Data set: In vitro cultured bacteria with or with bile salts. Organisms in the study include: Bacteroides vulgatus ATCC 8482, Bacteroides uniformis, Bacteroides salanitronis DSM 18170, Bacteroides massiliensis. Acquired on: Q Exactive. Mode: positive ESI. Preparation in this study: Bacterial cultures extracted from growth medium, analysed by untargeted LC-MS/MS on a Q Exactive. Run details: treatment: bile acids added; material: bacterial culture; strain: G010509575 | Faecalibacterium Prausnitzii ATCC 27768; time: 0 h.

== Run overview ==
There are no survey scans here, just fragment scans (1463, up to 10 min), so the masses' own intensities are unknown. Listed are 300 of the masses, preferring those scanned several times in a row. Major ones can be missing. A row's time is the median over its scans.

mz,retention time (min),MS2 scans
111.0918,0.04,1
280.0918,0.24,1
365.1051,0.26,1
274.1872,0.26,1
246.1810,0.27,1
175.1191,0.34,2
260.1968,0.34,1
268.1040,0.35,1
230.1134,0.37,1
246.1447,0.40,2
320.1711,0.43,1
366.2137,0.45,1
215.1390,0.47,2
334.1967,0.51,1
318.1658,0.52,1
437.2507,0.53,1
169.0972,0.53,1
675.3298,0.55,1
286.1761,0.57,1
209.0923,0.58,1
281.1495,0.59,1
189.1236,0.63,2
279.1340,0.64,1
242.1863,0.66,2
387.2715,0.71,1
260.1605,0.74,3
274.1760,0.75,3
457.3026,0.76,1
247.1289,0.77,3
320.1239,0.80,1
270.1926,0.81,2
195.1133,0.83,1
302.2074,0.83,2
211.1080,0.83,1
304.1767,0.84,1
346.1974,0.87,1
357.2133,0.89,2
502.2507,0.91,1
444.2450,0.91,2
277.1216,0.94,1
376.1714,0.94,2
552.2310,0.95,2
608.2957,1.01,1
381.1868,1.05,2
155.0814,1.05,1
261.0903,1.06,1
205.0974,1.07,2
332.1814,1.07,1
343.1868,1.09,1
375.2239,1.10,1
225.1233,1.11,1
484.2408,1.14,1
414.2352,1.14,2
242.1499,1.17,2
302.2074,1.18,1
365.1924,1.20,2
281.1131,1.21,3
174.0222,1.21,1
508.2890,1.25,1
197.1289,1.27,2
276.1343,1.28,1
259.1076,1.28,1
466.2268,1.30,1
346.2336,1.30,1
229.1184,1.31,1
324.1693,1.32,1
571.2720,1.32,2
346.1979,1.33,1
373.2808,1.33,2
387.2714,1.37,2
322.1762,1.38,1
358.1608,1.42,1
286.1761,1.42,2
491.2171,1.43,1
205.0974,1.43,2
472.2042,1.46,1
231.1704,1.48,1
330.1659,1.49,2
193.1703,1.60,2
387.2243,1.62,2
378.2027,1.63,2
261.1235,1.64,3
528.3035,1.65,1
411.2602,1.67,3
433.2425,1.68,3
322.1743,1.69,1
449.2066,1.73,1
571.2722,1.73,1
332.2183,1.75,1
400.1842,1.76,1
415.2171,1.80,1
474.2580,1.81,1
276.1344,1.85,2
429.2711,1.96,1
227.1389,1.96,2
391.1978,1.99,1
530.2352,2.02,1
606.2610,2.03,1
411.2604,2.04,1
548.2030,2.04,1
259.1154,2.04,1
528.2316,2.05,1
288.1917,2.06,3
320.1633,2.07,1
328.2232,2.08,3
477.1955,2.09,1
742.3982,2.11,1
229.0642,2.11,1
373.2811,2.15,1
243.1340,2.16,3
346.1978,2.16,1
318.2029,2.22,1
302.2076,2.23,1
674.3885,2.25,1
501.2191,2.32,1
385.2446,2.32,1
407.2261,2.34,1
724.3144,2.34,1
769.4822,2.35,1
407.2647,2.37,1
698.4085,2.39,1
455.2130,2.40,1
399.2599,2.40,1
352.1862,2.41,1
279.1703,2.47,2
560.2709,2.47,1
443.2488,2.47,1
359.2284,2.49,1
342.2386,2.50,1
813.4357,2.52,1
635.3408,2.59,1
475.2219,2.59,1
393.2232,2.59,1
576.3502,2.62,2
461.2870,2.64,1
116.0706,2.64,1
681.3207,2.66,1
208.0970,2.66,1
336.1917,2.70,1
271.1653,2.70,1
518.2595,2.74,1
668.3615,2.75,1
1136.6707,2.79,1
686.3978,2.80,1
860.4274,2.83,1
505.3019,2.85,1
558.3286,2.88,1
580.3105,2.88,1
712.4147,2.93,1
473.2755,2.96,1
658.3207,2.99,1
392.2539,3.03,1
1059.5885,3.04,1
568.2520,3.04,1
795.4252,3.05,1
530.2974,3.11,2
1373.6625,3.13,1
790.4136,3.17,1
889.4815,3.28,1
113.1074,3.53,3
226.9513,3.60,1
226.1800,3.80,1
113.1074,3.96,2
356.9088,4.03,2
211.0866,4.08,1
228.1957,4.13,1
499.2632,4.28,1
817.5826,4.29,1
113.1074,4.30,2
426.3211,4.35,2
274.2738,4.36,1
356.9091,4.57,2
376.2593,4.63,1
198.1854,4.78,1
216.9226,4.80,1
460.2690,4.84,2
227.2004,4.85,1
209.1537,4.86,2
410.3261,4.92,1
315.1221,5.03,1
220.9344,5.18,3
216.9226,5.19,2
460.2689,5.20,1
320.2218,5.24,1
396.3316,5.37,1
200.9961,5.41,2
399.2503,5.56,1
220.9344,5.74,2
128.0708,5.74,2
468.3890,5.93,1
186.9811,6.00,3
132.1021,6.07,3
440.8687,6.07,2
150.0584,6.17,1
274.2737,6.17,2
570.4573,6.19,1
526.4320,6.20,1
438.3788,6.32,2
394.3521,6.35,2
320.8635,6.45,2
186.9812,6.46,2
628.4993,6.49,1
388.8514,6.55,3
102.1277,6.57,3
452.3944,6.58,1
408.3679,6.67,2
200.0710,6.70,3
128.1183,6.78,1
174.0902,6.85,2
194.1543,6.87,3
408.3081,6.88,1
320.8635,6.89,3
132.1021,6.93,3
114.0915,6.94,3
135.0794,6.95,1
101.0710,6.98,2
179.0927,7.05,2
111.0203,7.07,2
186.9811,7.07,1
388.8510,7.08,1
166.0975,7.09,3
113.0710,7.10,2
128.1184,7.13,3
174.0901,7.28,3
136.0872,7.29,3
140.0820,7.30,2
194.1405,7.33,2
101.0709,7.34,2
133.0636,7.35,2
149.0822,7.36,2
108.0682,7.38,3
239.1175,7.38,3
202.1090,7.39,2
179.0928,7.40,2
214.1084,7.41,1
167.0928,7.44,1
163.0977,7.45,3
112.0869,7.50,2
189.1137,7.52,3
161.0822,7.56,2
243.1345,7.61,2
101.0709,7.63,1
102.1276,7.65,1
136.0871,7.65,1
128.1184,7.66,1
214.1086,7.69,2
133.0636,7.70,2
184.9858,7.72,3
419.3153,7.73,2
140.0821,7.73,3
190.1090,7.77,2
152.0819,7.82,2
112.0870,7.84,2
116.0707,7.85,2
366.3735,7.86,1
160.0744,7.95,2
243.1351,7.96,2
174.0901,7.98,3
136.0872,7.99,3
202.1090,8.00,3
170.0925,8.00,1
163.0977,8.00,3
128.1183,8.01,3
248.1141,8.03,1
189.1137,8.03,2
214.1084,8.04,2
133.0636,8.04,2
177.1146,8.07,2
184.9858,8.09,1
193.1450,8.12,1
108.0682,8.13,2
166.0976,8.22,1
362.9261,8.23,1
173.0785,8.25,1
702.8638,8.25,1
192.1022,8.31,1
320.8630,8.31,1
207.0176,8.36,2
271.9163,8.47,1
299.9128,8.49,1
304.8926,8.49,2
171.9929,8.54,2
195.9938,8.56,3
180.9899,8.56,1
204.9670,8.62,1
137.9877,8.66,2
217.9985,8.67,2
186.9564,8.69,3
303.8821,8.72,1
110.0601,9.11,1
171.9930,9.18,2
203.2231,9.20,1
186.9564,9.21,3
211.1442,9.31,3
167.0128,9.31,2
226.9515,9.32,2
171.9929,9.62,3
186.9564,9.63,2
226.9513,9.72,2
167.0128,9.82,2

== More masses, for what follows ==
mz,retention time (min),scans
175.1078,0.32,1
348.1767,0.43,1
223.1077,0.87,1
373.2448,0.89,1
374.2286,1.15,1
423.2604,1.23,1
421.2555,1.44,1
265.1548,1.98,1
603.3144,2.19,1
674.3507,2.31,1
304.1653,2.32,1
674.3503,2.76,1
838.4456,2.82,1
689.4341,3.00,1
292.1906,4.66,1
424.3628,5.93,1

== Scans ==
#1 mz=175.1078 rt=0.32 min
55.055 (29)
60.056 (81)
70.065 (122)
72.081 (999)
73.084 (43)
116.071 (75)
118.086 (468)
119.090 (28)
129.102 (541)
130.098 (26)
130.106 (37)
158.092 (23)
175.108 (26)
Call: C7H14N2O3, seen as [M+H]+. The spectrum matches Gly-Val, CC(C)C(NC(=O)CN)C(=O)O (MSI level 2).
Peaks: m/z 175.108 precursor; m/z 129.102 C6H13N2O+ (loss of CH2O2); m/z 118.086 C5H12NO2+ (loss of C2H3NO); m/z 116.071 C5H10NO2+ (loss of C2H5NO); m/z 72.081 C4H10N+ valine immonium; m/z 70.065 C4H8N+; m/z 55.055 C4H7+

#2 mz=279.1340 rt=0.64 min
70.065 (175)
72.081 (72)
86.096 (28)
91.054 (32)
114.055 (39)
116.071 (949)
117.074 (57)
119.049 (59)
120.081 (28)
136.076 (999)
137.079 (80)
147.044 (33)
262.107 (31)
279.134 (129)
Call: C14H18N2O4, seen as [M+H]+. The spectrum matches tyrosyl-proline, C1CC(C(=O)O)N(C(=O)C(N)Cc2ccc(O)cc2)C1 (MSI level 2).
Peaks: m/z 279.134 precursor; m/z 262.107 C14H16NO4+ (loss of NH3); m/z 147.044 C9H7O2+; m/z 136.076 C8H10NO+ tyrosine immonium; m/z 120.081 C8H10N+ phenylalanine immonium; m/z 119.049 C8H7O+; m/z 116.071 C5H10NO2+; m/z 114.055 C5H8NO2+; m/z 91.054 C7H7+ benzyl/tropylium; m/z 86.096 C5H12N+; m/z 72.081 C4H10N+; m/z 70.065 C4H8N+ pyrrolinium (proline/pyrrolidine immonium)

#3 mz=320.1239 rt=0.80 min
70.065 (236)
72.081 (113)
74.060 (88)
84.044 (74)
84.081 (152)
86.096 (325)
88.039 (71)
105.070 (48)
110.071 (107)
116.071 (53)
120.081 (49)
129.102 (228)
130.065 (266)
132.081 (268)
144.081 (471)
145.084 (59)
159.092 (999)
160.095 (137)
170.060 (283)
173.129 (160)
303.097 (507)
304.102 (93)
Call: [M+H]+ of C15H17N3O5; probably Tryptophyl-Aspartate, NC(Cc1c[nH]c2ccccc12)C(=O)NC(CC(=O)O)C(=O)O or a near isomer. Estimated probability 0.72.
Peaks: m/z 303.097 C15H15N2O5+ (loss of NH3); m/z 170.060 C11H8NO+; m/z 159.092 C10H11N2+; m/z 144.081 C10H10N+; m/z 132.081 C9H10N+; m/z 130.065 C9H8N+; m/z 129.102 C6H13N2O+; m/z 120.081 C8H10N+; m/z 116.071 C5H10NO2+; m/z 110.071 C5H8N3+; m/z 105.070 C8H9+; m/z 88.039 C3H6NO2+; m/z 86.096 C5H12N+; m/z 84.081 C5H10N+; m/z 84.044 C4H6NO+; m/z 74.060 C3H8NO+; m/z 72.081 C4H10N+; m/z 70.065 C4H8N+

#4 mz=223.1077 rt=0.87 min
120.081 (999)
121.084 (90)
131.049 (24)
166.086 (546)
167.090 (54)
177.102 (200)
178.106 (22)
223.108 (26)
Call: Neutral formula C11H14N2O3 ([M+H]+); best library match Glycyl-L-phenylalanine, SMILES NCC(=O)NC(Cc1ccccc1)C(=O)O. Regioisomers cannot be ruled out by MS2.
Peaks: m/z 223.108 precursor; m/z 177.102 C10H13N2O+ (loss of CH2O2); m/z 166.086 C9H12NO2+ (loss of C2H3NO); m/z 131.049 C9H7O+ (loss of C2H8N2O2); m/z 120.081 C8H10N+ phenylalanine immonium

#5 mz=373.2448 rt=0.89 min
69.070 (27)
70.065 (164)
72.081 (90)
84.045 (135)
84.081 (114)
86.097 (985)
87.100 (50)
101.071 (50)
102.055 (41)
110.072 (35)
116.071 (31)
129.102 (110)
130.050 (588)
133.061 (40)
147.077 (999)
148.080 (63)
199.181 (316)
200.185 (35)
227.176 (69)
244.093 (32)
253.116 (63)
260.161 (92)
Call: Tentatively Ile-Ile-Gln, CCC(C)C(N)C(=O)NC(C(=O)NC(CCC(N)=O)C(=O)O)C(C)CC or a related isomer (C17H32N4O5, [M+H]+). Estimated probability 0.52. Likely class: Polypeptides.
Structure candidates for C17H32N4O5 [M+H]+, most likely first: Ile-Ile-Gln, CCC(C)C(N)C(=O)NC(C(=O)NC(CCC(N)=O)C(=O)O)C(C)CC 0.12; Ile-Leu-Gln, CCC(C)C(N)C(=O)NC(CC(C)C)C(=O)NC(CCC(N)=O)C(=O)O 0.04; Leu-Leu-Gln, CC(C)CC(N)C(=O)NC(CC(C)C)C(=O)NC(CCC(N)=O)C(=O)O 0.03; other 0.81
Peaks: m/z 260.161 C11H22N3O4+; m/z 227.176 C12H23N2O2+; m/z 199.181 C11H23N2O+; m/z 147.077 C5H11N2O3+; m/z 133.061 C4H9N2O3+; m/z 130.050 C5H8NO3+; m/z 129.102 C6H13N2O+; m/z 102.055 C4H8NO2+; m/z 101.071 C4H9N2O+; m/z 86.097 C5H12N+; m/z 84.081 C5H10N+; m/z 84.045 C4H6NO+; m/z 72.081 C4H10N+; m/z 70.065 C4H8N+

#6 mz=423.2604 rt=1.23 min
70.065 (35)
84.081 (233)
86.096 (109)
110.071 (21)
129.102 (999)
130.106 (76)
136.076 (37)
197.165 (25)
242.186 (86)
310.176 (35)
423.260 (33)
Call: Tentatively Lys-Leu-Tyr, CC(C)CC(NC(=O)C(N)CCCCN)C(=O)NC(Cc1ccc(O)cc1)C(=O)O or a related isomer (C21H34N4O5, [M+H]+). Estimated probability 0.53. Likely class: Polypeptides.
Structure candidates for C21H34N4O5 [M+H]+, most likely first: Lys-Leu-Tyr, CC(C)CC(NC(=O)C(N)CCCCN)C(=O)NC(Cc1ccc(O)cc1)C(=O)O 0.24; Lys-Ile-Tyr, CCC(C)C(NC(=O)C(N)CCCCN)C(=O)NC(Cc1ccc(O)cc1)C(=O)O 0.13; Leu-Lys-Tyr, CC(C)CC(N)C(=O)NC(CCCCN)C(=O)NC(Cc1ccc(O)cc1)C(=O)O 0.11; other 0.52
Peaks: m/z 423.260 precursor; m/z 242.186 C12H24N3O2+; m/z 129.102 C6H13N2O+; m/z 86.096 C5H12N+; m/z 84.081 C5H10N+

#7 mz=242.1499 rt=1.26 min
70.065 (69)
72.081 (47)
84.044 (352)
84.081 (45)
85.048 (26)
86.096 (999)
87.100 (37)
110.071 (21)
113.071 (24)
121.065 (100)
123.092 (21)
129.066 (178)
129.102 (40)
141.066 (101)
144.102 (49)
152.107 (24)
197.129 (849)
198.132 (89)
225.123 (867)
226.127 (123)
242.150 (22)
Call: Tentatively CC(C)CC1NC(=O)C(CCC(N)=O)NC1=O or a related isomer (C11H19N3O3, [M+H]+). Estimated probability 0.63.
Peaks: m/z 242.150 precursor; m/z 225.123 C11H17N2O3+ (loss of NH3); m/z 197.129 C10H17N2O2+ (loss of CH3NO); m/z 144.102 C7H14NO2+ (loss of C4H6N2O); m/z 141.066 C6H9N2O2+; m/z 129.102 C6H13N2O+; m/z 129.066 C5H9N2O2+; m/z 121.065 C8H9O+; m/z 86.096 C5H12N+; m/z 84.081 C5H10N+; m/z 84.044 C4H6NO+; m/z 72.081 C4H10N+; m/z 70.065 C4H8N+

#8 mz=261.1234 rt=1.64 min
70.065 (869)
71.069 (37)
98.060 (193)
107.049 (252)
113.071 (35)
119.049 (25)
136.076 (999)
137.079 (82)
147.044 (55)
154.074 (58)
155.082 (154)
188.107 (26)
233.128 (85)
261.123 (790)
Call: cyclo(tyrosyl-prolyl), C14H16N2O3, [M+H]+, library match (level 2). SMILES O=C1C(Cc2ccc(O)cc2)N=C(O)C2CCCN12.
Peaks: m/z 261.123 precursor; m/z 233.128 C13H17N2O2+ (loss of CO); m/z 188.107 C12H14NO+ (loss of C2H3NO2); m/z 155.082 C7H11N2O2+; m/z 147.044 C9H7O2+; m/z 136.076 C8H10NO+ tyrosine immonium; m/z 119.049 C8H7O+; m/z 113.071 C5H9N2O+; m/z 107.049 C7H7O+ hydroxybenzyl; m/z 98.060 C5H8NO+; m/z 70.065 C4H8N+ pyrrolinium (proline/pyrrolidine immonium)

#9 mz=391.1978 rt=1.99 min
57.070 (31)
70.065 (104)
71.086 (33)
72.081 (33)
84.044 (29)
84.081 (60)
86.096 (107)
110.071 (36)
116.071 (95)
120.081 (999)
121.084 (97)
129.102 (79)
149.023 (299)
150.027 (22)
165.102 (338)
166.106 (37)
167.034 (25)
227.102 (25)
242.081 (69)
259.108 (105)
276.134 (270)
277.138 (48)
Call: Tentatively Phe-Gln-Pro, NC(=O)CCC(NC(=O)C(N)Cc1ccccc1)C(=O)N1CCCC1C(=O)O or a related isomer (C19H26N4O5, [M+H]+). Estimated probability 0.68. Likely class: Carboxylic acids and derivatives.
Peaks: m/z 276.134 C14H18N3O3+; m/z 259.108 C14H15N2O3+; m/z 242.081 C14H12NO3+; m/z 165.102 C9H13N2O+; m/z 149.023 C8H5O3+; m/z 129.102 C6H13N2O+; m/z 120.081 C8H10N+; m/z 116.071 C5H10NO2+; m/z 86.096 C5H12N+; m/z 84.081 C5H10N+; m/z 70.065 C4H8N+

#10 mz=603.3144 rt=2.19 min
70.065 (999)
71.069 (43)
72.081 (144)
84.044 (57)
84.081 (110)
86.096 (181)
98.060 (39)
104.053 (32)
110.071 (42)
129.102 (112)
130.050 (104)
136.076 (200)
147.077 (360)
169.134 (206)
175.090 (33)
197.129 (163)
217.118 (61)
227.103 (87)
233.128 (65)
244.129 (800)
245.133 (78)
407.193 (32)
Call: [M+H]+ of C29H42N6O8; probably CC(C)C(N)C(=O)N1CCCC1C(=O)NC(Cc1ccc(O)cc1)C(=O)N1CCCC1C(=O)NC(CCC(N)=O)C(=O)O or a near isomer. Estimated probability 0.76.
Peaks: m/z 244.129 C10H18N3O4+; m/z 233.128 C13H17N2O2+; m/z 227.103 C10H15N2O4+; m/z 217.118 C9H17N2O4+; m/z 197.129 C10H17N2O2+; m/z 169.134 C9H17N2O+; m/z 147.077 C5H11N2O3+; m/z 136.076 C8H10NO+; m/z 130.050 C5H8NO3+; m/z 129.102 C6H13N2O+; m/z 110.071 C5H8N3+; m/z 86.096 C5H12N+; m/z 84.081 C5H10N+; m/z 84.044 C4H6NO+; m/z 72.081 C4H10N+; m/z 70.065 C4H8N+

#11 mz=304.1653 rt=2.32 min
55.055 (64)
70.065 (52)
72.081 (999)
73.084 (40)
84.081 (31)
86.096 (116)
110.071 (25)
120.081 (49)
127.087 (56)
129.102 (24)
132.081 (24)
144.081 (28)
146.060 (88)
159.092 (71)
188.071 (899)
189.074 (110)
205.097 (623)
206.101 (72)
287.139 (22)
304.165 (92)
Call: Val-trp, C16H21N3O3, [M+H]+, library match (level 2). SMILES CC(C)C(N)C(=O)NC(Cc1c[nH]c2ccccc12)C(=O)O.
Peaks: m/z 304.165 precursor; m/z 287.139 C16H19N2O3+ (loss of NH3); m/z 205.097 C11H13N2O2+ (loss of C5H9NO); m/z 188.071 C11H10NO2+; m/z 159.092 C10H11N2+ tryptophan immonium; m/z 146.060 C9H8NO+; m/z 144.081 C10H10N+; m/z 132.081 C9H10N+; m/z 129.102 C6H13N2O+; m/z 127.087 C6H11N2O+; m/z 120.081 C8H10N+; m/z 110.071 C5H8N3+; m/z 86.096 C5H12N+; m/z 84.081 C5H10N+; m/z 72.081 C4H10N+ valine immonium; m/z 70.065 C4H8N+; m/z 55.055 C4H7+

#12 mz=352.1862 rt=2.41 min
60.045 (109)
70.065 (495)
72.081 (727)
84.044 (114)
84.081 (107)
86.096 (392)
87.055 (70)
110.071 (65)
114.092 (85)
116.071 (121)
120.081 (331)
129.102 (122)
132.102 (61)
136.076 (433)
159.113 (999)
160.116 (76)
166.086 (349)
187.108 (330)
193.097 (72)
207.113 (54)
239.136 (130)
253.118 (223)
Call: Tentatively Val-Ser-Phe, CC(C)C(N)C(=O)NC(CO)C(=O)NC(Cc1ccccc1)C(=O)O or a related isomer (C17H25N3O5, [M+H]+). Estimated probability 0.70.
Peaks: m/z 253.118 C12H17N2O4+ (loss of C5H9NO); m/z 207.113 C11H15N2O2+; m/z 193.097 C10H13N2O2+; m/z 187.108 C8H15N2O3+; m/z 166.086 C9H12NO2+; m/z 159.113 C7H15N2O2+; m/z 136.076 C8H10NO+; m/z 132.102 C6H14NO2+; m/z 129.102 C6H13N2O+; m/z 120.081 C8H10N+; m/z 116.071 C5H10NO2+; m/z 114.092 C6H12NO+; m/z 110.071 C5H8N3+; m/z 87.055 C3H7N2O+; m/z 86.096 C5H12N+; m/z 84.081 C5H10N+; m/z 84.044 C4H6NO+; m/z 72.081 C4H10N+; m/z 70.065 C4H8N+; m/z 60.045 C2H6NO+

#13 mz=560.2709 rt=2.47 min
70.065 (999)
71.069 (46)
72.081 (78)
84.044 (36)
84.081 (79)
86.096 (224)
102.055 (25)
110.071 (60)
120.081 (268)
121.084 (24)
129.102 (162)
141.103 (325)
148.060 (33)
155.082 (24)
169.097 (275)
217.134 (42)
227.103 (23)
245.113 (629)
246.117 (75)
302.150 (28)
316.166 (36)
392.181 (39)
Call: [M+H]+ of C27H37N5O8; probably CC(N)C(=O)N1CCCC1C(=O)NC(Cc1ccccc1)C(=O)N1CCCC1C(=O)NC(CCC(=O)O)C(=O)O or a near isomer. Estimated probability 0.76.
Peaks: m/z 245.113 C10H17N2O5+; m/z 217.134 C13H17N2O+; m/z 169.097 C8H13N2O2+; m/z 141.103 C7H13N2O+; m/z 129.102 C6H13N2O+; m/z 120.081 C8H10N+; m/z 110.071 C5H8N3+; m/z 86.096 C5H12N+; m/z 84.081 C5H10N+; m/z 72.081 C4H10N+; m/z 70.065 C4H8N+

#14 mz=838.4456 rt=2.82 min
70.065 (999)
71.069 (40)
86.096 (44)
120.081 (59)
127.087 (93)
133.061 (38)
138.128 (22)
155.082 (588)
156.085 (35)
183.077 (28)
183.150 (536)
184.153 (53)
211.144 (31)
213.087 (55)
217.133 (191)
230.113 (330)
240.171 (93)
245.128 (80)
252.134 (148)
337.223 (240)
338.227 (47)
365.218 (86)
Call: Tentatively CCC(C)C(NC(=O)C1CCCN1C(=O)CNC(=O)C1CCCN1C(=O)C(Cc1ccccc1)NC(=O)C1CCCN1)C(=O)N1CCCC1C(=O)NC(CC(N)=O)C(=O)O or a related isomer (C41H59N9O10, [M+H]+). Estimated probability 0.51. Likely class: Peptidomimetics.
Structure candidates for C41H59N9O10 [M+H]+, most likely first: CCC(C)C(NC(=O)C1CCCN1C(=O)CNC(=O)C1CCCN1C(=O)C(Cc1ccccc1)NC(=O)C1CCCN1)C(=O)N1CCCC1C(=O)NC(CC(N)=O)C(=O)O 0.42; CC(C)CC(NC(=O)C1CCCN1C(=O)CNC(=O)C1CCCN1C(=O)C(Cc1ccccc1)NC(=O)C1CCCN1)C(=O)N1CCCC1C(=O)NC(CC(N)=O)C(=O)O (in silico) 0.03; other 0.55
Peaks: m/z 252.134 C12H18N3O3+; m/z 245.128 C14H17N2O2+; m/z 240.171 C12H22N3O2+; m/z 230.113 C9H16N3O4+; m/z 217.133 C13H17N2O+; m/z 213.087 C9H13N2O4+; m/z 183.150 C10H19N2O+; m/z 155.082 C7H11N2O2+; m/z 127.087 C6H11N2O+; m/z 120.081 C8H10N+; m/z 86.096 C5H12N+; m/z 70.065 C4H8N+

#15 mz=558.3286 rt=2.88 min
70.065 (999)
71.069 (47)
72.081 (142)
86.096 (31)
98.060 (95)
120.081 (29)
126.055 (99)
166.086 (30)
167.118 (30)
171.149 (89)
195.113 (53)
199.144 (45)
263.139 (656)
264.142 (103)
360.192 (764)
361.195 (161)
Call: [M+H]+ of C29H43N5O6; probably CC(C)C(N)C(=O)NC(C(=O)N1CCCC1C(=O)N1CCCC1C(=O)NC(Cc1ccccc1)C(=O)O)C(C)C or a near isomer. Estimated probability 0.79.
Peaks: m/z 360.192 C19H26N3O4+; m/z 263.139 C14H19N2O3+; m/z 199.144 C10H19N2O2+; m/z 195.113 C10H15N2O2+; m/z 171.149 C9H19N2O+; m/z 126.055 C6H8NO2+; m/z 98.060 C5H8NO+; m/z 72.081 C4H10N+; m/z 70.065 C4H8N+

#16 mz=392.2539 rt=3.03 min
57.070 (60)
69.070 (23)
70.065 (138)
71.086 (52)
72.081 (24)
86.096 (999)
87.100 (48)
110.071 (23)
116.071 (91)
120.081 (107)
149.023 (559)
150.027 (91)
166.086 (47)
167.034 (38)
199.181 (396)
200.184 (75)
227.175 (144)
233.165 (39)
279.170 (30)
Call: Tentatively Leu-Leu-Phe, CC(C)CC(N)C(=O)NC(CC(C)C)C(=O)NC(Cc1ccccc1)C(=O)O or a related isomer (C21H33N3O4, [M+H]+). Estimated probability 0.52.
Structure candidates for C21H33N3O4 [M+H]+, most likely first: Leu-Leu-Phe, CC(C)CC(N)C(=O)NC(CC(C)C)C(=O)NC(Cc1ccccc1)C(=O)O 0.23; Leu-Ile-Phe, CCC(C)C(NC(=O)C(N)CC(C)C)C(=O)NC(Cc1ccccc1)C(=O)O 0.10; Ile-Leu-Phe, CCC(C)C(N)C(=O)NC(CC(C)C)C(=O)NC(Cc1ccccc1)C(=O)O 0.06; Ile-Ile-Phe, CCC(C)C(N)C(=O)NC(C(=O)NC(Cc1ccccc1)C(=O)O)C(C)CC 0.06; other 0.55
Peaks: m/z 227.175 C12H23N2O2+; m/z 199.181 C11H23N2O+; m/z 166.086 C9H12NO2+; m/z 149.023 C8H5O3+; m/z 120.081 C8H10N+; m/z 116.071 C5H10NO2+; m/z 86.096 C5H12N+; m/z 71.086 C5H11+; m/z 70.065 C4H8N+; m/z 57.070 C4H9+

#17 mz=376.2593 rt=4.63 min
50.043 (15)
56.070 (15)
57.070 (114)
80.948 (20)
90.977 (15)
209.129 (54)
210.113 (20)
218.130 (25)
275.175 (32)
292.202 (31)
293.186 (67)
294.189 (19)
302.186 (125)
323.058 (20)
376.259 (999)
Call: [M+H]+ of C21H33N3O3, probably CC(C)(C)C(=O)Nc1cc(NC(=O)C(C)(C)C)cc(NC(=O)C(C)(C)C)c1. Estimated probability 0.73.
Structure candidates for C21H33N3O3 [M+H]+, most likely first: CC(C)(C)C(=O)Nc1cc(NC(=O)C(C)(C)C)cc(NC(=O)C(C)(C)C)c1 0.73; other 0.27
Peaks: m/z 376.259 precursor; m/z 302.186 C17H24N3O2+ (loss of C4H10O); m/z 293.186 C16H25N2O3+ (loss of C5H9N); m/z 292.202 C16H26N3O2+ (loss of C5H8O); m/z 275.175 C16H23N2O2+; m/z 218.130 C12H16N3O+; m/z 210.113 C11H16NO3+; m/z 209.129 C11H17N2O2+; m/z 57.070 C4H9+

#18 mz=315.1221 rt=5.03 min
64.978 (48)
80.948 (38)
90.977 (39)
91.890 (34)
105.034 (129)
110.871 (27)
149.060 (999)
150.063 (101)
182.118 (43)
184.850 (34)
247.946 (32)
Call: [M+H]+ of C18H18O5, probably Diethylene glycol dibenzoate, O=C(OCCOCCOC(=O)c1ccccc1)c1ccccc1. A better scan would help confirm this. Estimated probability 0.78.
Structure candidates for C18H18O5 [M+H]+, most likely first: Diethylene glycol dibenzoate, O=C(OCCOCCOC(=O)c1ccccc1)c1ccccc1 0.78; other 0.22
Peaks: m/z 149.060 C9H9O2+; m/z 105.034 C7H5O+ benzoyl

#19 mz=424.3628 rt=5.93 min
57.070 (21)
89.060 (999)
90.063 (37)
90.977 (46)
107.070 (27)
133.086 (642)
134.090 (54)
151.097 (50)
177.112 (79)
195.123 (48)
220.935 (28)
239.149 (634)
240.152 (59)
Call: [M+NH4]+ of C22H46O6; probably Laureth-5, CCCCCCCCCCCCOCCOCCOCCOCCOCCO or a near isomer. Estimated probability 0.78.
Structure candidates for C22H46O6 [M+NH4]+, most likely first: Laureth-5, CCCCCCCCCCCCOCCOCCOCCOCCOCCO 0.49; CCCCCCCCCCC(C)OCCOCCOCCOCCOCCO 0.17; CCCCCCCCCC(CC)OCCOCCOCCOCCOCCO 0.09; CCCCCCCC(CCCC)OCCOCCOCCOCCOCCO 0.04; other 0.21
Peaks: m/z 239.149 C10H23O6+; m/z 195.123 C8H19O5+; m/z 151.097 C6H15O4+

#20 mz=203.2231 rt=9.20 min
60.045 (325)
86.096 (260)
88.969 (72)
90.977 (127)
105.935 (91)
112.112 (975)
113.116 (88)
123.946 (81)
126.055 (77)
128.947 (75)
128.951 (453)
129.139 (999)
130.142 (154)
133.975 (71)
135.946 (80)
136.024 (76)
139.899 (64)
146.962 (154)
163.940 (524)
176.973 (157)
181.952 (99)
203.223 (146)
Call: [M+H]+ of C10H26N4, probably Spermine, NCCCNCCCCNCCCN. Much of the strong signal is not assigned to this ion.

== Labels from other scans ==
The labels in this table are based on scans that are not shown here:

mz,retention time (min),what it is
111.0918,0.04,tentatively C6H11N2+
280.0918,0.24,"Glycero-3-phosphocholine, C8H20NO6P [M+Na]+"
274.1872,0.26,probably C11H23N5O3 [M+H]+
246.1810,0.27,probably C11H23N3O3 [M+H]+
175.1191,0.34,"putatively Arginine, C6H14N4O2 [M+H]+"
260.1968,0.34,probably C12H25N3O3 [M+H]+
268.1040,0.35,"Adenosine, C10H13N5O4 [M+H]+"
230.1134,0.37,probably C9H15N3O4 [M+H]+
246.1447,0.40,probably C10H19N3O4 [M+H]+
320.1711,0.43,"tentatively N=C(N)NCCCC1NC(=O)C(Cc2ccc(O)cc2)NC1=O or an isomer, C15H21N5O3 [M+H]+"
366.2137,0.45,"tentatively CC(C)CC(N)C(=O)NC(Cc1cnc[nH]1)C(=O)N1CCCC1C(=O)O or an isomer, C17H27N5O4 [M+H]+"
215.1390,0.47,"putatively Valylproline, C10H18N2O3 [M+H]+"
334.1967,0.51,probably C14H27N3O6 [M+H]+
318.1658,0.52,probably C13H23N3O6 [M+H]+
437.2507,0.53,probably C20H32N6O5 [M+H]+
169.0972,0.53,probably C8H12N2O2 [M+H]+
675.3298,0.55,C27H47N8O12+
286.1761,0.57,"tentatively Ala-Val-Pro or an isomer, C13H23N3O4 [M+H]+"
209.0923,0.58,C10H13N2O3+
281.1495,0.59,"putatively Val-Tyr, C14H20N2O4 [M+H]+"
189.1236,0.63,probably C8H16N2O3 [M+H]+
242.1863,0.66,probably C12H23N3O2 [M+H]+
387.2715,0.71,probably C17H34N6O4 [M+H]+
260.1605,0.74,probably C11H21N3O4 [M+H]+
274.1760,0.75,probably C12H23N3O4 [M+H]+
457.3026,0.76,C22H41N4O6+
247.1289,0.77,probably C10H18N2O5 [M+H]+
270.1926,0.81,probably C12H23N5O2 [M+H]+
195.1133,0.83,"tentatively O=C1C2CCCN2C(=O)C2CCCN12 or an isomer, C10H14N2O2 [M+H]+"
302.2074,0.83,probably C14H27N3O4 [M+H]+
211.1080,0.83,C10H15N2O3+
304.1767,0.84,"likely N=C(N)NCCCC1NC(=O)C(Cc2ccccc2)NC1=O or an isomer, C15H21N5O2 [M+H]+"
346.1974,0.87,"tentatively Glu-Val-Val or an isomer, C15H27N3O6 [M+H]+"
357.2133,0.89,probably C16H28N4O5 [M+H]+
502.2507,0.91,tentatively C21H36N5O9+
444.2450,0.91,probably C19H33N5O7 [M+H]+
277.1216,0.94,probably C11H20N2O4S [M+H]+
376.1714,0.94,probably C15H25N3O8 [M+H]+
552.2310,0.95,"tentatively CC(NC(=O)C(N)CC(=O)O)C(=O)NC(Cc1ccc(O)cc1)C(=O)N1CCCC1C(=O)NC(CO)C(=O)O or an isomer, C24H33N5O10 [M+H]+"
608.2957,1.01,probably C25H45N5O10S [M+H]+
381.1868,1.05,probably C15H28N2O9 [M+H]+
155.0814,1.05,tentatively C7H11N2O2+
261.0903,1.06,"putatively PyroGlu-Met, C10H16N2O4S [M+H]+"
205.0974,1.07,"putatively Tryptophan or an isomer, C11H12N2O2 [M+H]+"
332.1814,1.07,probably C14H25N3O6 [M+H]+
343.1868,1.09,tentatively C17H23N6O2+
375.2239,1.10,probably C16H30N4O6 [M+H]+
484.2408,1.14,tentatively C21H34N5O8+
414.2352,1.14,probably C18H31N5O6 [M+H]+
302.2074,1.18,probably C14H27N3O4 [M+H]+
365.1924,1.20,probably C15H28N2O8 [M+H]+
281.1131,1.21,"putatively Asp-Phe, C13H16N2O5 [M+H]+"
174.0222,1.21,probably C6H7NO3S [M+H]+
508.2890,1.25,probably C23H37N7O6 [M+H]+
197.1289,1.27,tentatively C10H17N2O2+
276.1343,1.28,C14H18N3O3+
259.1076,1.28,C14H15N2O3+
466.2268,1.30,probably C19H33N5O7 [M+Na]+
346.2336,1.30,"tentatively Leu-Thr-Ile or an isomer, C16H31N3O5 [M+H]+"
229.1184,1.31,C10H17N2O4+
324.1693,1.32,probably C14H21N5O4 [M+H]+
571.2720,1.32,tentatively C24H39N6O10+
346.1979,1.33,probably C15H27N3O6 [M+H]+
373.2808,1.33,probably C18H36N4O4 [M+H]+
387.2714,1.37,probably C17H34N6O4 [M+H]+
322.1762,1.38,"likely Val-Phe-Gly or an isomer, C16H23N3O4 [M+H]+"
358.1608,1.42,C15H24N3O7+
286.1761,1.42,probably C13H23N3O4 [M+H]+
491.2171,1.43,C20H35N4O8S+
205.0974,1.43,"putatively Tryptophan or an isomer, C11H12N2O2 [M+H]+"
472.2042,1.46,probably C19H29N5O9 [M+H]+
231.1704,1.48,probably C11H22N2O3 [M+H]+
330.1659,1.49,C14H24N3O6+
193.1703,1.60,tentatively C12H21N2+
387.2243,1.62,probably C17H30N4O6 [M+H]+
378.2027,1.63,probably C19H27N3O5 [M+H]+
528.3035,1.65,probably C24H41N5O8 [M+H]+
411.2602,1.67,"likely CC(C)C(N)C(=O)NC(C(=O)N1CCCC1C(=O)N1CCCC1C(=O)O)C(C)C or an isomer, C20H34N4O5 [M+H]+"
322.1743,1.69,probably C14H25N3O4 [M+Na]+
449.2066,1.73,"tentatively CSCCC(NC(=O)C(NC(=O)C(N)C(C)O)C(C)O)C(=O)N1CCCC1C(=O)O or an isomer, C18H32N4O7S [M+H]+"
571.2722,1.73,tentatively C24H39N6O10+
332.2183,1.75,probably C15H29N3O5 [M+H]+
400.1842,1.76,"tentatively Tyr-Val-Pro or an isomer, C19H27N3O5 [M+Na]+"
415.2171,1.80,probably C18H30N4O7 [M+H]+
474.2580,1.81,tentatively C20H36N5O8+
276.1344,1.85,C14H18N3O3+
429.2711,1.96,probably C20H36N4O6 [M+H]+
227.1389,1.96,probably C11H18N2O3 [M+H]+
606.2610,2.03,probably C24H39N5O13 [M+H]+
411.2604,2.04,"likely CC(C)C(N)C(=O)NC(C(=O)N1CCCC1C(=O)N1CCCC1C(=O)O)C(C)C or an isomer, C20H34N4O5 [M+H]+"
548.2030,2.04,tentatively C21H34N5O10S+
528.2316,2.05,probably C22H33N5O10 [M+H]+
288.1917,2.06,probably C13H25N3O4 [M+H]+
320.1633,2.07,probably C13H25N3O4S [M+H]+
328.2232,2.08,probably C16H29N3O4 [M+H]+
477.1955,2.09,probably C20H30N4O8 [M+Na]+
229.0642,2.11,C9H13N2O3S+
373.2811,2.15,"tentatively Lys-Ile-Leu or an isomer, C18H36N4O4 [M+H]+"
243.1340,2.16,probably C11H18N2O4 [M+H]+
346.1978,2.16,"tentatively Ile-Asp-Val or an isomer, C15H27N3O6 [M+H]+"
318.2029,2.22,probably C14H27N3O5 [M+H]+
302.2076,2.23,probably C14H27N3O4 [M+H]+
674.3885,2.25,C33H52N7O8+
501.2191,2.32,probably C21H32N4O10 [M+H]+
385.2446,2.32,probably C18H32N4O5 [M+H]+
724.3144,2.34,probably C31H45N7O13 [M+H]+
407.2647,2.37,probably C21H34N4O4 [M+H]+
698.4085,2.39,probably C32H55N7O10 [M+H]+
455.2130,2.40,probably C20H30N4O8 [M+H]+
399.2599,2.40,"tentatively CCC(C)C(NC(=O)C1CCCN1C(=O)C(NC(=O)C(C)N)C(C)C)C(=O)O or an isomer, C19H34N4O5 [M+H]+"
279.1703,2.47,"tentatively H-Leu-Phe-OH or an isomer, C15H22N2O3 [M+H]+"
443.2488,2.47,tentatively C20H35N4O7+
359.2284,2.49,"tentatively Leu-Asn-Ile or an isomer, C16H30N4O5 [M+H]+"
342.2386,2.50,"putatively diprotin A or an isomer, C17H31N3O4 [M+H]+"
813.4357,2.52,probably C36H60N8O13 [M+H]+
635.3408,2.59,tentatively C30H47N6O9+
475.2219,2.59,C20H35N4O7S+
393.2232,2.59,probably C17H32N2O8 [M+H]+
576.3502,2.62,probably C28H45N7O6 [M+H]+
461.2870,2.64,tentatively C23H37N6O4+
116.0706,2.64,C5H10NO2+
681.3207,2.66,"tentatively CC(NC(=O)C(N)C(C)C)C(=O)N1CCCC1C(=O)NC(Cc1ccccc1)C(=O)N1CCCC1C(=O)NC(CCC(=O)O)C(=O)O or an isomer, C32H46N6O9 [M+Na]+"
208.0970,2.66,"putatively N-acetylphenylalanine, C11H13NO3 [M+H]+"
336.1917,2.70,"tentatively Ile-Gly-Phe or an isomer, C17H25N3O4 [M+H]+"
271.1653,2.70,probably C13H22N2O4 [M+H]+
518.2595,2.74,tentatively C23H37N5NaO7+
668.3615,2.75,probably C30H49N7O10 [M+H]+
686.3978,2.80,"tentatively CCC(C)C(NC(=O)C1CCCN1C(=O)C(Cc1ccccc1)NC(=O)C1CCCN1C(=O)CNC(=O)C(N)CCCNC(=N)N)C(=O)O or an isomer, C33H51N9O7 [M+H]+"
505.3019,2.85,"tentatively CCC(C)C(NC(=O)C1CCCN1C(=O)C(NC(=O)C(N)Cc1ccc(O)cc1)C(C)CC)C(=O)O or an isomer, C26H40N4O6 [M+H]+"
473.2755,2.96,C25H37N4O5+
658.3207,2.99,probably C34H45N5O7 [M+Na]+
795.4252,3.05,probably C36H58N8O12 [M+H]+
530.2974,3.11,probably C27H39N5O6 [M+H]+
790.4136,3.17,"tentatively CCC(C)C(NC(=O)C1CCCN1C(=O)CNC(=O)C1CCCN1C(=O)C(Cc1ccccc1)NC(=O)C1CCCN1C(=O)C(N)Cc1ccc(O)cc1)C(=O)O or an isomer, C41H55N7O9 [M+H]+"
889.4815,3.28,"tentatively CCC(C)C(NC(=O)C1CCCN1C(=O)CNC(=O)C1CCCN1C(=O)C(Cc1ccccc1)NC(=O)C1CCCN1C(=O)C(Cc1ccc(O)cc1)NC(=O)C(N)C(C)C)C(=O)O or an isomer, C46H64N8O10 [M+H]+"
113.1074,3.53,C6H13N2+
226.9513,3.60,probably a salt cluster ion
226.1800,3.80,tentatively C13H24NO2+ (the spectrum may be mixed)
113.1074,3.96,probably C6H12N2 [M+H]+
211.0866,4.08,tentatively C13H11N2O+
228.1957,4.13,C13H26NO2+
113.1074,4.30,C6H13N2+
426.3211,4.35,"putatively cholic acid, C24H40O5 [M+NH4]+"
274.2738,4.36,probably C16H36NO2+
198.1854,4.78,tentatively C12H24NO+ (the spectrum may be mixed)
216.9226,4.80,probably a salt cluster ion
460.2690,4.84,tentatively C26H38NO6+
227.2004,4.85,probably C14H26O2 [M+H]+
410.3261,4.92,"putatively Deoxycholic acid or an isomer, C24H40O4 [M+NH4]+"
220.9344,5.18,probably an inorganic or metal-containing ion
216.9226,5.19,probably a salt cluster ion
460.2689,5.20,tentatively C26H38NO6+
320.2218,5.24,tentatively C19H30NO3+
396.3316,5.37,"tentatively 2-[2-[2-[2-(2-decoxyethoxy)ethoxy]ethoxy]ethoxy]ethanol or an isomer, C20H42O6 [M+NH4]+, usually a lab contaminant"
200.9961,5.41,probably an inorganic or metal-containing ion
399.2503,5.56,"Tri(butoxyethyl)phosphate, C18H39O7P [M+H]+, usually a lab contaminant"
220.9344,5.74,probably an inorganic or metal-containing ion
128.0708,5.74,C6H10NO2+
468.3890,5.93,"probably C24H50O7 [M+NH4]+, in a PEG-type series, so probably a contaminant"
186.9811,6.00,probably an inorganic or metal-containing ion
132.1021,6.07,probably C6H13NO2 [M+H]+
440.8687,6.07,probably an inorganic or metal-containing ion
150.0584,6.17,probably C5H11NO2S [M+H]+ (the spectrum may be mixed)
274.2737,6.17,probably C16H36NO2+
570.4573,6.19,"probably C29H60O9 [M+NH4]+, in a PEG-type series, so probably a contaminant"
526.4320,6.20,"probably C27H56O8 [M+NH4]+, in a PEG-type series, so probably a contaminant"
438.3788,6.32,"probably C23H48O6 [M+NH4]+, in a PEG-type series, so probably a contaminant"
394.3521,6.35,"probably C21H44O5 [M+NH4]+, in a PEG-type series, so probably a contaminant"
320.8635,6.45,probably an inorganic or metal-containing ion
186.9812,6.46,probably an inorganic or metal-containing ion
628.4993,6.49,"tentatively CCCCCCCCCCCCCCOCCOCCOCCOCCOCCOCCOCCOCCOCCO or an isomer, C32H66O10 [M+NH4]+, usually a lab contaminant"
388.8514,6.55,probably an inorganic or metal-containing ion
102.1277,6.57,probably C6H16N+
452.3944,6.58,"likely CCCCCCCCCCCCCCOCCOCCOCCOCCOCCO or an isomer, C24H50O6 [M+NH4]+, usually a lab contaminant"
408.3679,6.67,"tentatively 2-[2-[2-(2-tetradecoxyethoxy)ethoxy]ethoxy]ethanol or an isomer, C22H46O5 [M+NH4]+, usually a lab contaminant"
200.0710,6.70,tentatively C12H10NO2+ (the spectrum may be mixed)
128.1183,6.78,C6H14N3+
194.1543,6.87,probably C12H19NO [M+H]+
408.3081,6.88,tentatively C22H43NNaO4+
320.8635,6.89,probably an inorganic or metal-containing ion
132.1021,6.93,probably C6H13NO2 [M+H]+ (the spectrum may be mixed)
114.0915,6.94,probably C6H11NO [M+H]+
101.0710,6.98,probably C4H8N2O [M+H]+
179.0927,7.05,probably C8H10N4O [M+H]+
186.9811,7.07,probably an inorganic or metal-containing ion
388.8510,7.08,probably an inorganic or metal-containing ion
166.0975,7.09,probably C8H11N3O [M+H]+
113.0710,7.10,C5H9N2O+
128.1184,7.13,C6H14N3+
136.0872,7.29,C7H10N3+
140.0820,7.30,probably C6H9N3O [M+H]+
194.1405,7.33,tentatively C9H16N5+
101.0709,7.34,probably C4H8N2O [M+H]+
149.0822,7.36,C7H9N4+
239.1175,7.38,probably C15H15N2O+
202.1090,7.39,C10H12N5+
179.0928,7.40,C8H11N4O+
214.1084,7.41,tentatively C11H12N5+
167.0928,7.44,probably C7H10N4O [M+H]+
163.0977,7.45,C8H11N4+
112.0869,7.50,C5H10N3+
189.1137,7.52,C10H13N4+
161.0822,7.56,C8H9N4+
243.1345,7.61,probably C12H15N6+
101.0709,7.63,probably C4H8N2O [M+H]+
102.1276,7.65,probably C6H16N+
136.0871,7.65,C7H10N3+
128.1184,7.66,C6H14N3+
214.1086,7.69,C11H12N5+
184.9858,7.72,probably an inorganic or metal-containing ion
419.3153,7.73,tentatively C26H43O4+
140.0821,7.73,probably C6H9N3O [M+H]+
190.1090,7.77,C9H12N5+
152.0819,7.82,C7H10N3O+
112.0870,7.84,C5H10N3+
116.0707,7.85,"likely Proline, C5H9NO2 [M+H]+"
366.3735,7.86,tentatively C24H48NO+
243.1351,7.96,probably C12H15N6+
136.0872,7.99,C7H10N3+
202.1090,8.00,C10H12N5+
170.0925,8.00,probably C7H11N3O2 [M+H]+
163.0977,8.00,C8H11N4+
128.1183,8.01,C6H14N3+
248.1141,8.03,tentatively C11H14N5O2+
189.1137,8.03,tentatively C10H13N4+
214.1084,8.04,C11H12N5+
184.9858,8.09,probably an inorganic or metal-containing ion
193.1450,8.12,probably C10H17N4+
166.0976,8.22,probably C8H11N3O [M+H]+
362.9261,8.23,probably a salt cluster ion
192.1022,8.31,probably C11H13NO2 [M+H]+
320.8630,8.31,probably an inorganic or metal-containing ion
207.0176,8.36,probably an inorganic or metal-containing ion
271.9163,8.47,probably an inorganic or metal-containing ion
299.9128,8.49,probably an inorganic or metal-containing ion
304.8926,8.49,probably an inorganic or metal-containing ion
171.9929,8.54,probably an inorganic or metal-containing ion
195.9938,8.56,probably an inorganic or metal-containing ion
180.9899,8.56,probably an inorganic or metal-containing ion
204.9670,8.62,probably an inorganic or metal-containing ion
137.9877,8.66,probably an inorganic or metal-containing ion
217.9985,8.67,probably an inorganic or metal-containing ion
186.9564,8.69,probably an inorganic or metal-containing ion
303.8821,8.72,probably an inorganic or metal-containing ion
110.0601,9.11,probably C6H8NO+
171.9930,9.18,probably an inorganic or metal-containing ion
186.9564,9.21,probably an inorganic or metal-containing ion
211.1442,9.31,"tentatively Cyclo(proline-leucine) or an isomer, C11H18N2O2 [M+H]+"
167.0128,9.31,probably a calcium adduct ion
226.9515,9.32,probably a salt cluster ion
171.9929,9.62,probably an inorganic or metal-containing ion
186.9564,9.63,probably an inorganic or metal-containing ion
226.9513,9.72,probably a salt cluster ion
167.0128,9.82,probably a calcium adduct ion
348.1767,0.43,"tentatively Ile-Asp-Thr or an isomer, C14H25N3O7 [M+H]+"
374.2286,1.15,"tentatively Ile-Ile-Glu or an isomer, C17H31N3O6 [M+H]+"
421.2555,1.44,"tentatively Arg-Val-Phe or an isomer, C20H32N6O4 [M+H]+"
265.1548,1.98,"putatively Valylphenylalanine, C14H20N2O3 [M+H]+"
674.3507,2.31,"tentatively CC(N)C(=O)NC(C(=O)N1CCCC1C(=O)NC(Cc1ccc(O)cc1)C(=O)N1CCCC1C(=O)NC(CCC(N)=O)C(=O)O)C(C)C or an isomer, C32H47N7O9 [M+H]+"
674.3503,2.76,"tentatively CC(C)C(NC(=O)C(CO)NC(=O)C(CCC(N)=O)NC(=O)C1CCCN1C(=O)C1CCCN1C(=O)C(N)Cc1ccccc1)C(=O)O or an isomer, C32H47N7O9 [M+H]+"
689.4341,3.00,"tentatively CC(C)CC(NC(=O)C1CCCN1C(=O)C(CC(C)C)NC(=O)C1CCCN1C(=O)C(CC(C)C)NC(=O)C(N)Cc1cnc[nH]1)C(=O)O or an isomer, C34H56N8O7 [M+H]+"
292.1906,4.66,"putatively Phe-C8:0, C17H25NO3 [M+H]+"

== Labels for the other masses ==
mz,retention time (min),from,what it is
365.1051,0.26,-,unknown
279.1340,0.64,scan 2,"putatively tyrosyl-proline, C14H18N2O4 [M+H]+"
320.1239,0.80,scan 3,"likely Tryptophyl-Aspartate or an isomer, C15H17N3O5 [M+H]+"
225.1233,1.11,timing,probably [M+H-NH3]+ of the molecule that gives 242.1499 (tentatively CC(C)CC1NC(=O)C(CCC(N)=O)NC1=O or an isomer)
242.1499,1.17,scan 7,"tentatively CC(C)CC1NC(=O)C(CCC(N)=O)NC1=O or an isomer, C11H19N3O3 [M+H]+"
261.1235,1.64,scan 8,"putatively cyclo(tyrosyl-prolyl), C14H16N2O3 [M+H]+"
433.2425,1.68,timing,probably [M+Na]+ of the molecule that gives 411.2602 (C20H34N4O5)
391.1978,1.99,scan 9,"tentatively Phe-Gln-Pro or an isomer, C19H26N4O5 [M+H]+"
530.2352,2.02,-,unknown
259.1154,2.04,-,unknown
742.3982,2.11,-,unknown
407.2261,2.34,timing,probably [M+Na]+ of the molecule that gives 385.2446 (C18H32N4O5)
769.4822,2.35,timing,probably [2M+H]+ of the molecule that gives 385.2446 (C18H32N4O5)
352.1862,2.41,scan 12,"tentatively Val-Ser-Phe or an isomer, C17H25N3O5 [M+H]+"
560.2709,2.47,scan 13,"likely CC(N)C(=O)N1CCCC1C(=O)NC(Cc1ccccc1)C(=O)N1CCCC1C(=O)NC(CCC(=O)O)C(=O)O or an isomer, C27H37N5O8 [M+H]+"
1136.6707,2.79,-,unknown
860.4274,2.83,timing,probably [M+Na]+ of the molecule that gives 838.4456 (C41H59N9O10)
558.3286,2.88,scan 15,"likely CC(C)C(N)C(=O)NC(C(=O)N1CCCC1C(=O)N1CCCC1C(=O)NC(Cc1ccccc1)C(=O)O)C(C)C or an isomer, C29H43N5O6 [M+H]+"
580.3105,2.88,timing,probably [M+Na]+ of the molecule that gives 558.3286 (C29H43N5O6)
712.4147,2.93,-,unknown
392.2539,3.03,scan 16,"tentatively Leu-Leu-Phe or an isomer, C21H33N3O4 [M+H]+"
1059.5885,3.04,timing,probably [2M+H]+ of the molecule that gives 530.2974 (C27H39N5O6)
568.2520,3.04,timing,probably [M+K]+ of the molecule that gives 530.2974 (C27H39N5O6)
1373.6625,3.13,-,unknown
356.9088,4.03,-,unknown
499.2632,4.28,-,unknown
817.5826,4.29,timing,probably [2M+H]+ of the molecule that gives 426.3211 (putatively cholic acid)
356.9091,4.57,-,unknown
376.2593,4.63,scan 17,"likely CC(C)(C)C(=O)Nc1cc(NC(=O)C(C)(C)C)cc(NC(=O)C(C)(C)C)c1, C21H33N3O3 [M+H]+, usually a lab contaminant"
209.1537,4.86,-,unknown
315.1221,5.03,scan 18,"likely Diethylene glycol dibenzoate, C18H18O5 [M+H]+, usually a lab contaminant"
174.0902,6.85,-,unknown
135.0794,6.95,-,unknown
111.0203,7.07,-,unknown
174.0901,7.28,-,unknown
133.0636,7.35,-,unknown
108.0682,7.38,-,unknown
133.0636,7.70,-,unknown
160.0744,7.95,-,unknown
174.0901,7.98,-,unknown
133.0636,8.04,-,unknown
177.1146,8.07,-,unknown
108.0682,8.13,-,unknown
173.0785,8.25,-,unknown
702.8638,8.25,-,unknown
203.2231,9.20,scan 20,"likely Spermine, C10H26N4 [M+H]+ (the spectrum may be mixed)"
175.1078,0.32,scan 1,"putatively Gly-Val, C7H14N2O3 [M+H]+"
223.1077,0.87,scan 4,"putatively Glycyl-L-phenylalanine, C11H14N2O3 [M+H]+"
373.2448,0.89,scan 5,"tentatively Ile-Ile-Gln or an isomer, C17H32N4O5 [M+H]+"
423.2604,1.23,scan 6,"tentatively Lys-Leu-Tyr or an isomer, C21H34N4O5 [M+H]+"
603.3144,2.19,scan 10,"likely CC(C)C(N)C(=O)N1CCCC1C(=O)NC(Cc1ccc(O)cc1)C(=O)N1CCCC1C(=O)NC(CCC(N)=O)C(=O)O or an isomer, C29H42N6O8 [M+H]+"
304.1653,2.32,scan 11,"putatively Val-trp, C16H21N3O3 [M+H]+"
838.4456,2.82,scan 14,"tentatively CCC(C)C(NC(=O)C1CCCN1C(=O)CNC(=O)C1CCCN1C(=O)C(Cc1ccccc1)NC(=O)C1CCCN1)C(=O)N1CCCC1C(=O)NC(CC(N)=O)C(=O)O or an isomer, C41H59N9O10 [M+H]+"
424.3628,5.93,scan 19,"likely Laureth-5 or an isomer, C22H46O6 [M+NH4]+, usually a lab contaminant"

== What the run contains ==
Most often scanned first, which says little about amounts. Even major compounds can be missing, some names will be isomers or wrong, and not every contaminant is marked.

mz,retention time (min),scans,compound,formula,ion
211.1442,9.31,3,tentatively Cyclo(proline-leucine) or an isomer,C11H18N2O2,[M+H]+
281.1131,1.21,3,putatively Asp-Phe,C13H16N2O5,[M+H]+
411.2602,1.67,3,likely CC(C)C(N)C(=O)NC(C(=O)N1CCCC1C(=O)N1CCCC1C(=O)O)C(C)C or an isomer,C20H34N4O5,[M+H]+
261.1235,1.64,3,putatively cyclo(tyrosyl-prolyl),C14H16N2O3,[M+H]+
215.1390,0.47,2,putatively Valylproline,C10H18N2O3,[M+H]+
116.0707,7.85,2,likely Proline,C5H9NO2,[M+H]+
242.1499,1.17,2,tentatively CC(C)CC1NC(=O)C(CCC(N)=O)NC1=O or an isomer,C11H19N3O3,[M+H]+
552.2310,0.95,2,tentatively CC(NC(=O)C(N)CC(=O)O)C(=O)NC(Cc1ccc(O)cc1)C(=O)N1CCCC1C(=O)NC(CO)C(=O)O or an isomer,C24H33N5O10,[M+H]+
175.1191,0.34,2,putatively Arginine,C6H14N4O2,[M+H]+
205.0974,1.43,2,putatively Tryptophan or an isomer,C11H12N2O2,[M+H]+
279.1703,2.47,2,tentatively H-Leu-Phe-OH or an isomer,C15H22N2O3,[M+H]+
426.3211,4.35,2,putatively cholic acid,C24H40O5,[M+NH4]+
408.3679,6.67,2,"tentatively 2-[2-[2-(2-tetradecoxyethoxy)ethoxy]ethoxy]ethanol or an isomer, usually a lab contaminant",C22H46O5,[M+NH4]+
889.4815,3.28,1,tentatively CCC(C)C(NC(=O)C1CCCN1C(=O)CNC(=O)C1CCCN1C(=O)C(Cc1ccccc1)NC(=O)C1CCCN1C(=O)C(Cc1ccc(O)cc1)NC(=O)C(N)C(C)C)C(=O)O or an isomer,C46H64N8O10,[M+H]+
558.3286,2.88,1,likely CC(C)C(N)C(=O)NC(C(=O)N1CCCC1C(=O)N1CCCC1C(=O)NC(Cc1ccccc1)C(=O)O)C(C)C or an isomer,C29H43N5O6,[M+H]+
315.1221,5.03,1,"likely Diethylene glycol dibenzoate, usually a lab contaminant",C18H18O5,[M+H]+
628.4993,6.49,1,"tentatively CCCCCCCCCCCCCCOCCOCCOCCOCCOCCOCCOCCOCCOCCO or an isomer, usually a lab contaminant",C32H66O10,[M+NH4]+
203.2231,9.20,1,likely Spermine (the spectrum may be mixed),C10H26N4,[M+H]+
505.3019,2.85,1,tentatively CCC(C)C(NC(=O)C1CCCN1C(=O)C(NC(=O)C(N)Cc1ccc(O)cc1)C(C)CC)C(=O)O or an isomer,C26H40N4O6,[M+H]+
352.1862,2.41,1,tentatively Val-Ser-Phe or an isomer,C17H25N3O5,[M+H]+
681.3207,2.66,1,tentatively CC(NC(=O)C(N)C(C)C)C(=O)N1CCCC1C(=O)NC(Cc1ccccc1)C(=O)N1CCCC1C(=O)NC(CCC(=O)O)C(=O)O or an isomer,C32H46N6O9,[M+Na]+
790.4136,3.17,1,tentatively CCC(C)C(NC(=O)C1CCCN1C(=O)CNC(=O)C1CCCN1C(=O)C(Cc1ccccc1)NC(=O)C1CCCN1C(=O)C(N)Cc1ccc(O)cc1)C(=O)O or an isomer,C41H55N7O9,[M+H]+
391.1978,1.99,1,tentatively Phe-Gln-Pro or an isomer,C19H26N4O5,[M+H]+
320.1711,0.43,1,tentatively N=C(N)NCCCC1NC(=O)C(Cc2ccc(O)cc2)NC1=O or an isomer,C15H21N5O3,[M+H]+
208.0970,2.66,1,putatively N-acetylphenylalanine,C11H13NO3,[M+H]+
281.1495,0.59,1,putatively Val-Tyr,C14H20N2O4,[M+H]+
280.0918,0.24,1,Glycero-3-phosphocholine,C8H20NO6P,[M+Na]+
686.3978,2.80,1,tentatively CCC(C)C(NC(=O)C1CCCN1C(=O)C(Cc1ccccc1)NC(=O)C1CCCN1C(=O)CNC(=O)C(N)CCCNC(=N)N)C(=O)O or an isomer,C33H51N9O7,[M+H]+
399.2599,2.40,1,tentatively CCC(C)C(NC(=O)C1CCCN1C(=O)C(NC(=O)C(C)N)C(C)C)C(=O)O or an isomer,C19H34N4O5,[M+H]+
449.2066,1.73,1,tentatively CSCCC(NC(=O)C(NC(=O)C(N)C(C)O)C(C)O)C(=O)N1CCCC1C(=O)O or an isomer,C18H32N4O7S,[M+H]+
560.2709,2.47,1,likely CC(N)C(=O)N1CCCC1C(=O)NC(Cc1ccccc1)C(=O)N1CCCC1C(=O)NC(CCC(=O)O)C(=O)O or an isomer,C27H37N5O8,[M+H]+
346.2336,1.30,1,tentatively Leu-Thr-Ile or an isomer,C16H31N3O5,[M+H]+
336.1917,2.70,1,tentatively Ile-Gly-Phe or an isomer,C17H25N3O4,[M+H]+
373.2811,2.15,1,tentatively Lys-Ile-Leu or an isomer,C18H36N4O4,[M+H]+
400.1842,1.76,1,tentatively Tyr-Val-Pro or an isomer,C19H27N3O5,[M+Na]+
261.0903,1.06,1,putatively PyroGlu-Met,C10H16N2O4S,[M+H]+
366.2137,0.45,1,tentatively CC(C)CC(N)C(=O)NC(Cc1cnc[nH]1)C(=O)N1CCCC1C(=O)O or an isomer,C17H27N5O4,[M+H]+
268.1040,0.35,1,Adenosine,C10H13N5O4,[M+H]+
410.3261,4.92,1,putatively Deoxycholic acid or an isomer,C24H40O4,[M+NH4]+
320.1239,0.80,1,likely Tryptophyl-Aspartate or an isomer,C15H17N3O5,[M+H]+
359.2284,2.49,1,tentatively Leu-Asn-Ile or an isomer,C16H30N4O5,[M+H]+
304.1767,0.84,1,likely N=C(N)NCCCC1NC(=O)C(Cc2ccccc2)NC1=O or an isomer,C15H21N5O2,[M+H]+
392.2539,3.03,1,tentatively Leu-Leu-Phe or an isomer,C21H33N3O4,[M+H]+
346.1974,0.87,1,tentatively Glu-Val-Val or an isomer,C15H27N3O6,[M+H]+
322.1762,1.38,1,likely Val-Phe-Gly or an isomer,C16H23N3O4,[M+H]+
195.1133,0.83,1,tentatively O=C1C2CCCN2C(=O)C2CCCN12 or an isomer,C10H14N2O2,[M+H]+
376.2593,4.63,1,"likely CC(C)(C)C(=O)Nc1cc(NC(=O)C(C)(C)C)cc(NC(=O)C(C)(C)C)c1, usually a lab contaminant",C21H33N3O3,[M+H]+
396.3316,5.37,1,"tentatively 2-[2-[2-[2-(2-decoxyethoxy)ethoxy]ethoxy]ethoxy]ethanol or an isomer, usually a lab contaminant",C20H42O6,[M+NH4]+
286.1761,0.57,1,tentatively Ala-Val-Pro or an isomer,C13H23N3O4,[M+H]+
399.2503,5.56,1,"Tri(butoxyethyl)phosphate, usually a lab contaminant",C18H39O7P,[M+H]+
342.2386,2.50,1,putatively diprotin A or an isomer,C17H31N3O4,[M+H]+
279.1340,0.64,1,putatively tyrosyl-proline,C14H18N2O4,[M+H]+
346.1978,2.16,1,tentatively Ile-Asp-Val or an isomer,C15H27N3O6,[M+H]+
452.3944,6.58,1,"likely CCCCCCCCCCCCCCOCCOCCOCCOCCOCCO or an isomer, usually a lab contaminant",C24H50O6,[M+NH4]+
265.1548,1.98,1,putatively Valylphenylalanine,C14H20N2O3,[M+H]+
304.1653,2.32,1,putatively Val-trp,C16H21N3O3,[M+H]+
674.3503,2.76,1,tentatively CC(C)C(NC(=O)C(CO)NC(=O)C(CCC(N)=O)NC(=O)C1CCCN1C(=O)C1CCCN1C(=O)C(N)Cc1ccccc1)C(=O)O or an isomer,C32H47N7O9,[M+H]+
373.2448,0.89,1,tentatively Ile-Ile-Gln or an isomer,C17H32N4O5,[M+H]+
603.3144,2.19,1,likely CC(C)C(N)C(=O)N1CCCC1C(=O)NC(Cc1ccc(O)cc1)C(=O)N1CCCC1C(=O)NC(CCC(N)=O)C(=O)O or an isomer,C29H42N6O8,[M+H]+
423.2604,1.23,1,tentatively Lys-Leu-Tyr or an isomer,C21H34N4O5,[M+H]+
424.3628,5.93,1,"likely Laureth-5 or an isomer, usually a lab contaminant",C22H46O6,[M+NH4]+
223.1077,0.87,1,putatively Glycyl-L-phenylalanine,C11H14N2O3,[M+H]+
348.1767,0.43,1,tentatively Ile-Asp-Thr or an isomer,C14H25N3O7,[M+H]+
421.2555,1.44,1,tentatively Arg-Val-Phe or an isomer,C20H32N6O4,[M+H]+
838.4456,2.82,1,tentatively CCC(C)C(NC(=O)C1CCCN1C(=O)CNC(=O)C1CCCN1C(=O)C(Cc1ccccc1)NC(=O)C1CCCN1)C(=O)N1CCCC1C(=O)NC(CC(N)=O)C(=O)O or an isomer,C41H59N9O10,[M+H]+
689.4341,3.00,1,tentatively CC(C)CC(NC(=O)C1CCCN1C(=O)C(CC(C)C)NC(=O)C1CCCN1C(=O)C(CC(C)C)NC(=O)C(N)Cc1cnc[nH]1)C(=O)O or an isomer,C34H56N8O7,[M+H]+
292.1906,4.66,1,putatively Phe-C8:0,C17H25NO3,[M+H]+
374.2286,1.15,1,tentatively Ile-Ile-Glu or an isomer,C17H31N3O6,[M+H]+
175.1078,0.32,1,putatively Gly-Val,C7H14N2O3,[M+H]+
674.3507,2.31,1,tentatively CC(N)C(=O)NC(C(=O)N1CCCC1C(=O)NC(Cc1ccc(O)cc1)C(=O)N1CCCC1C(=O)NC(CCC(N)=O)C(=O)O)C(C)C or an isomer,C32H47N7O9,[M+H]+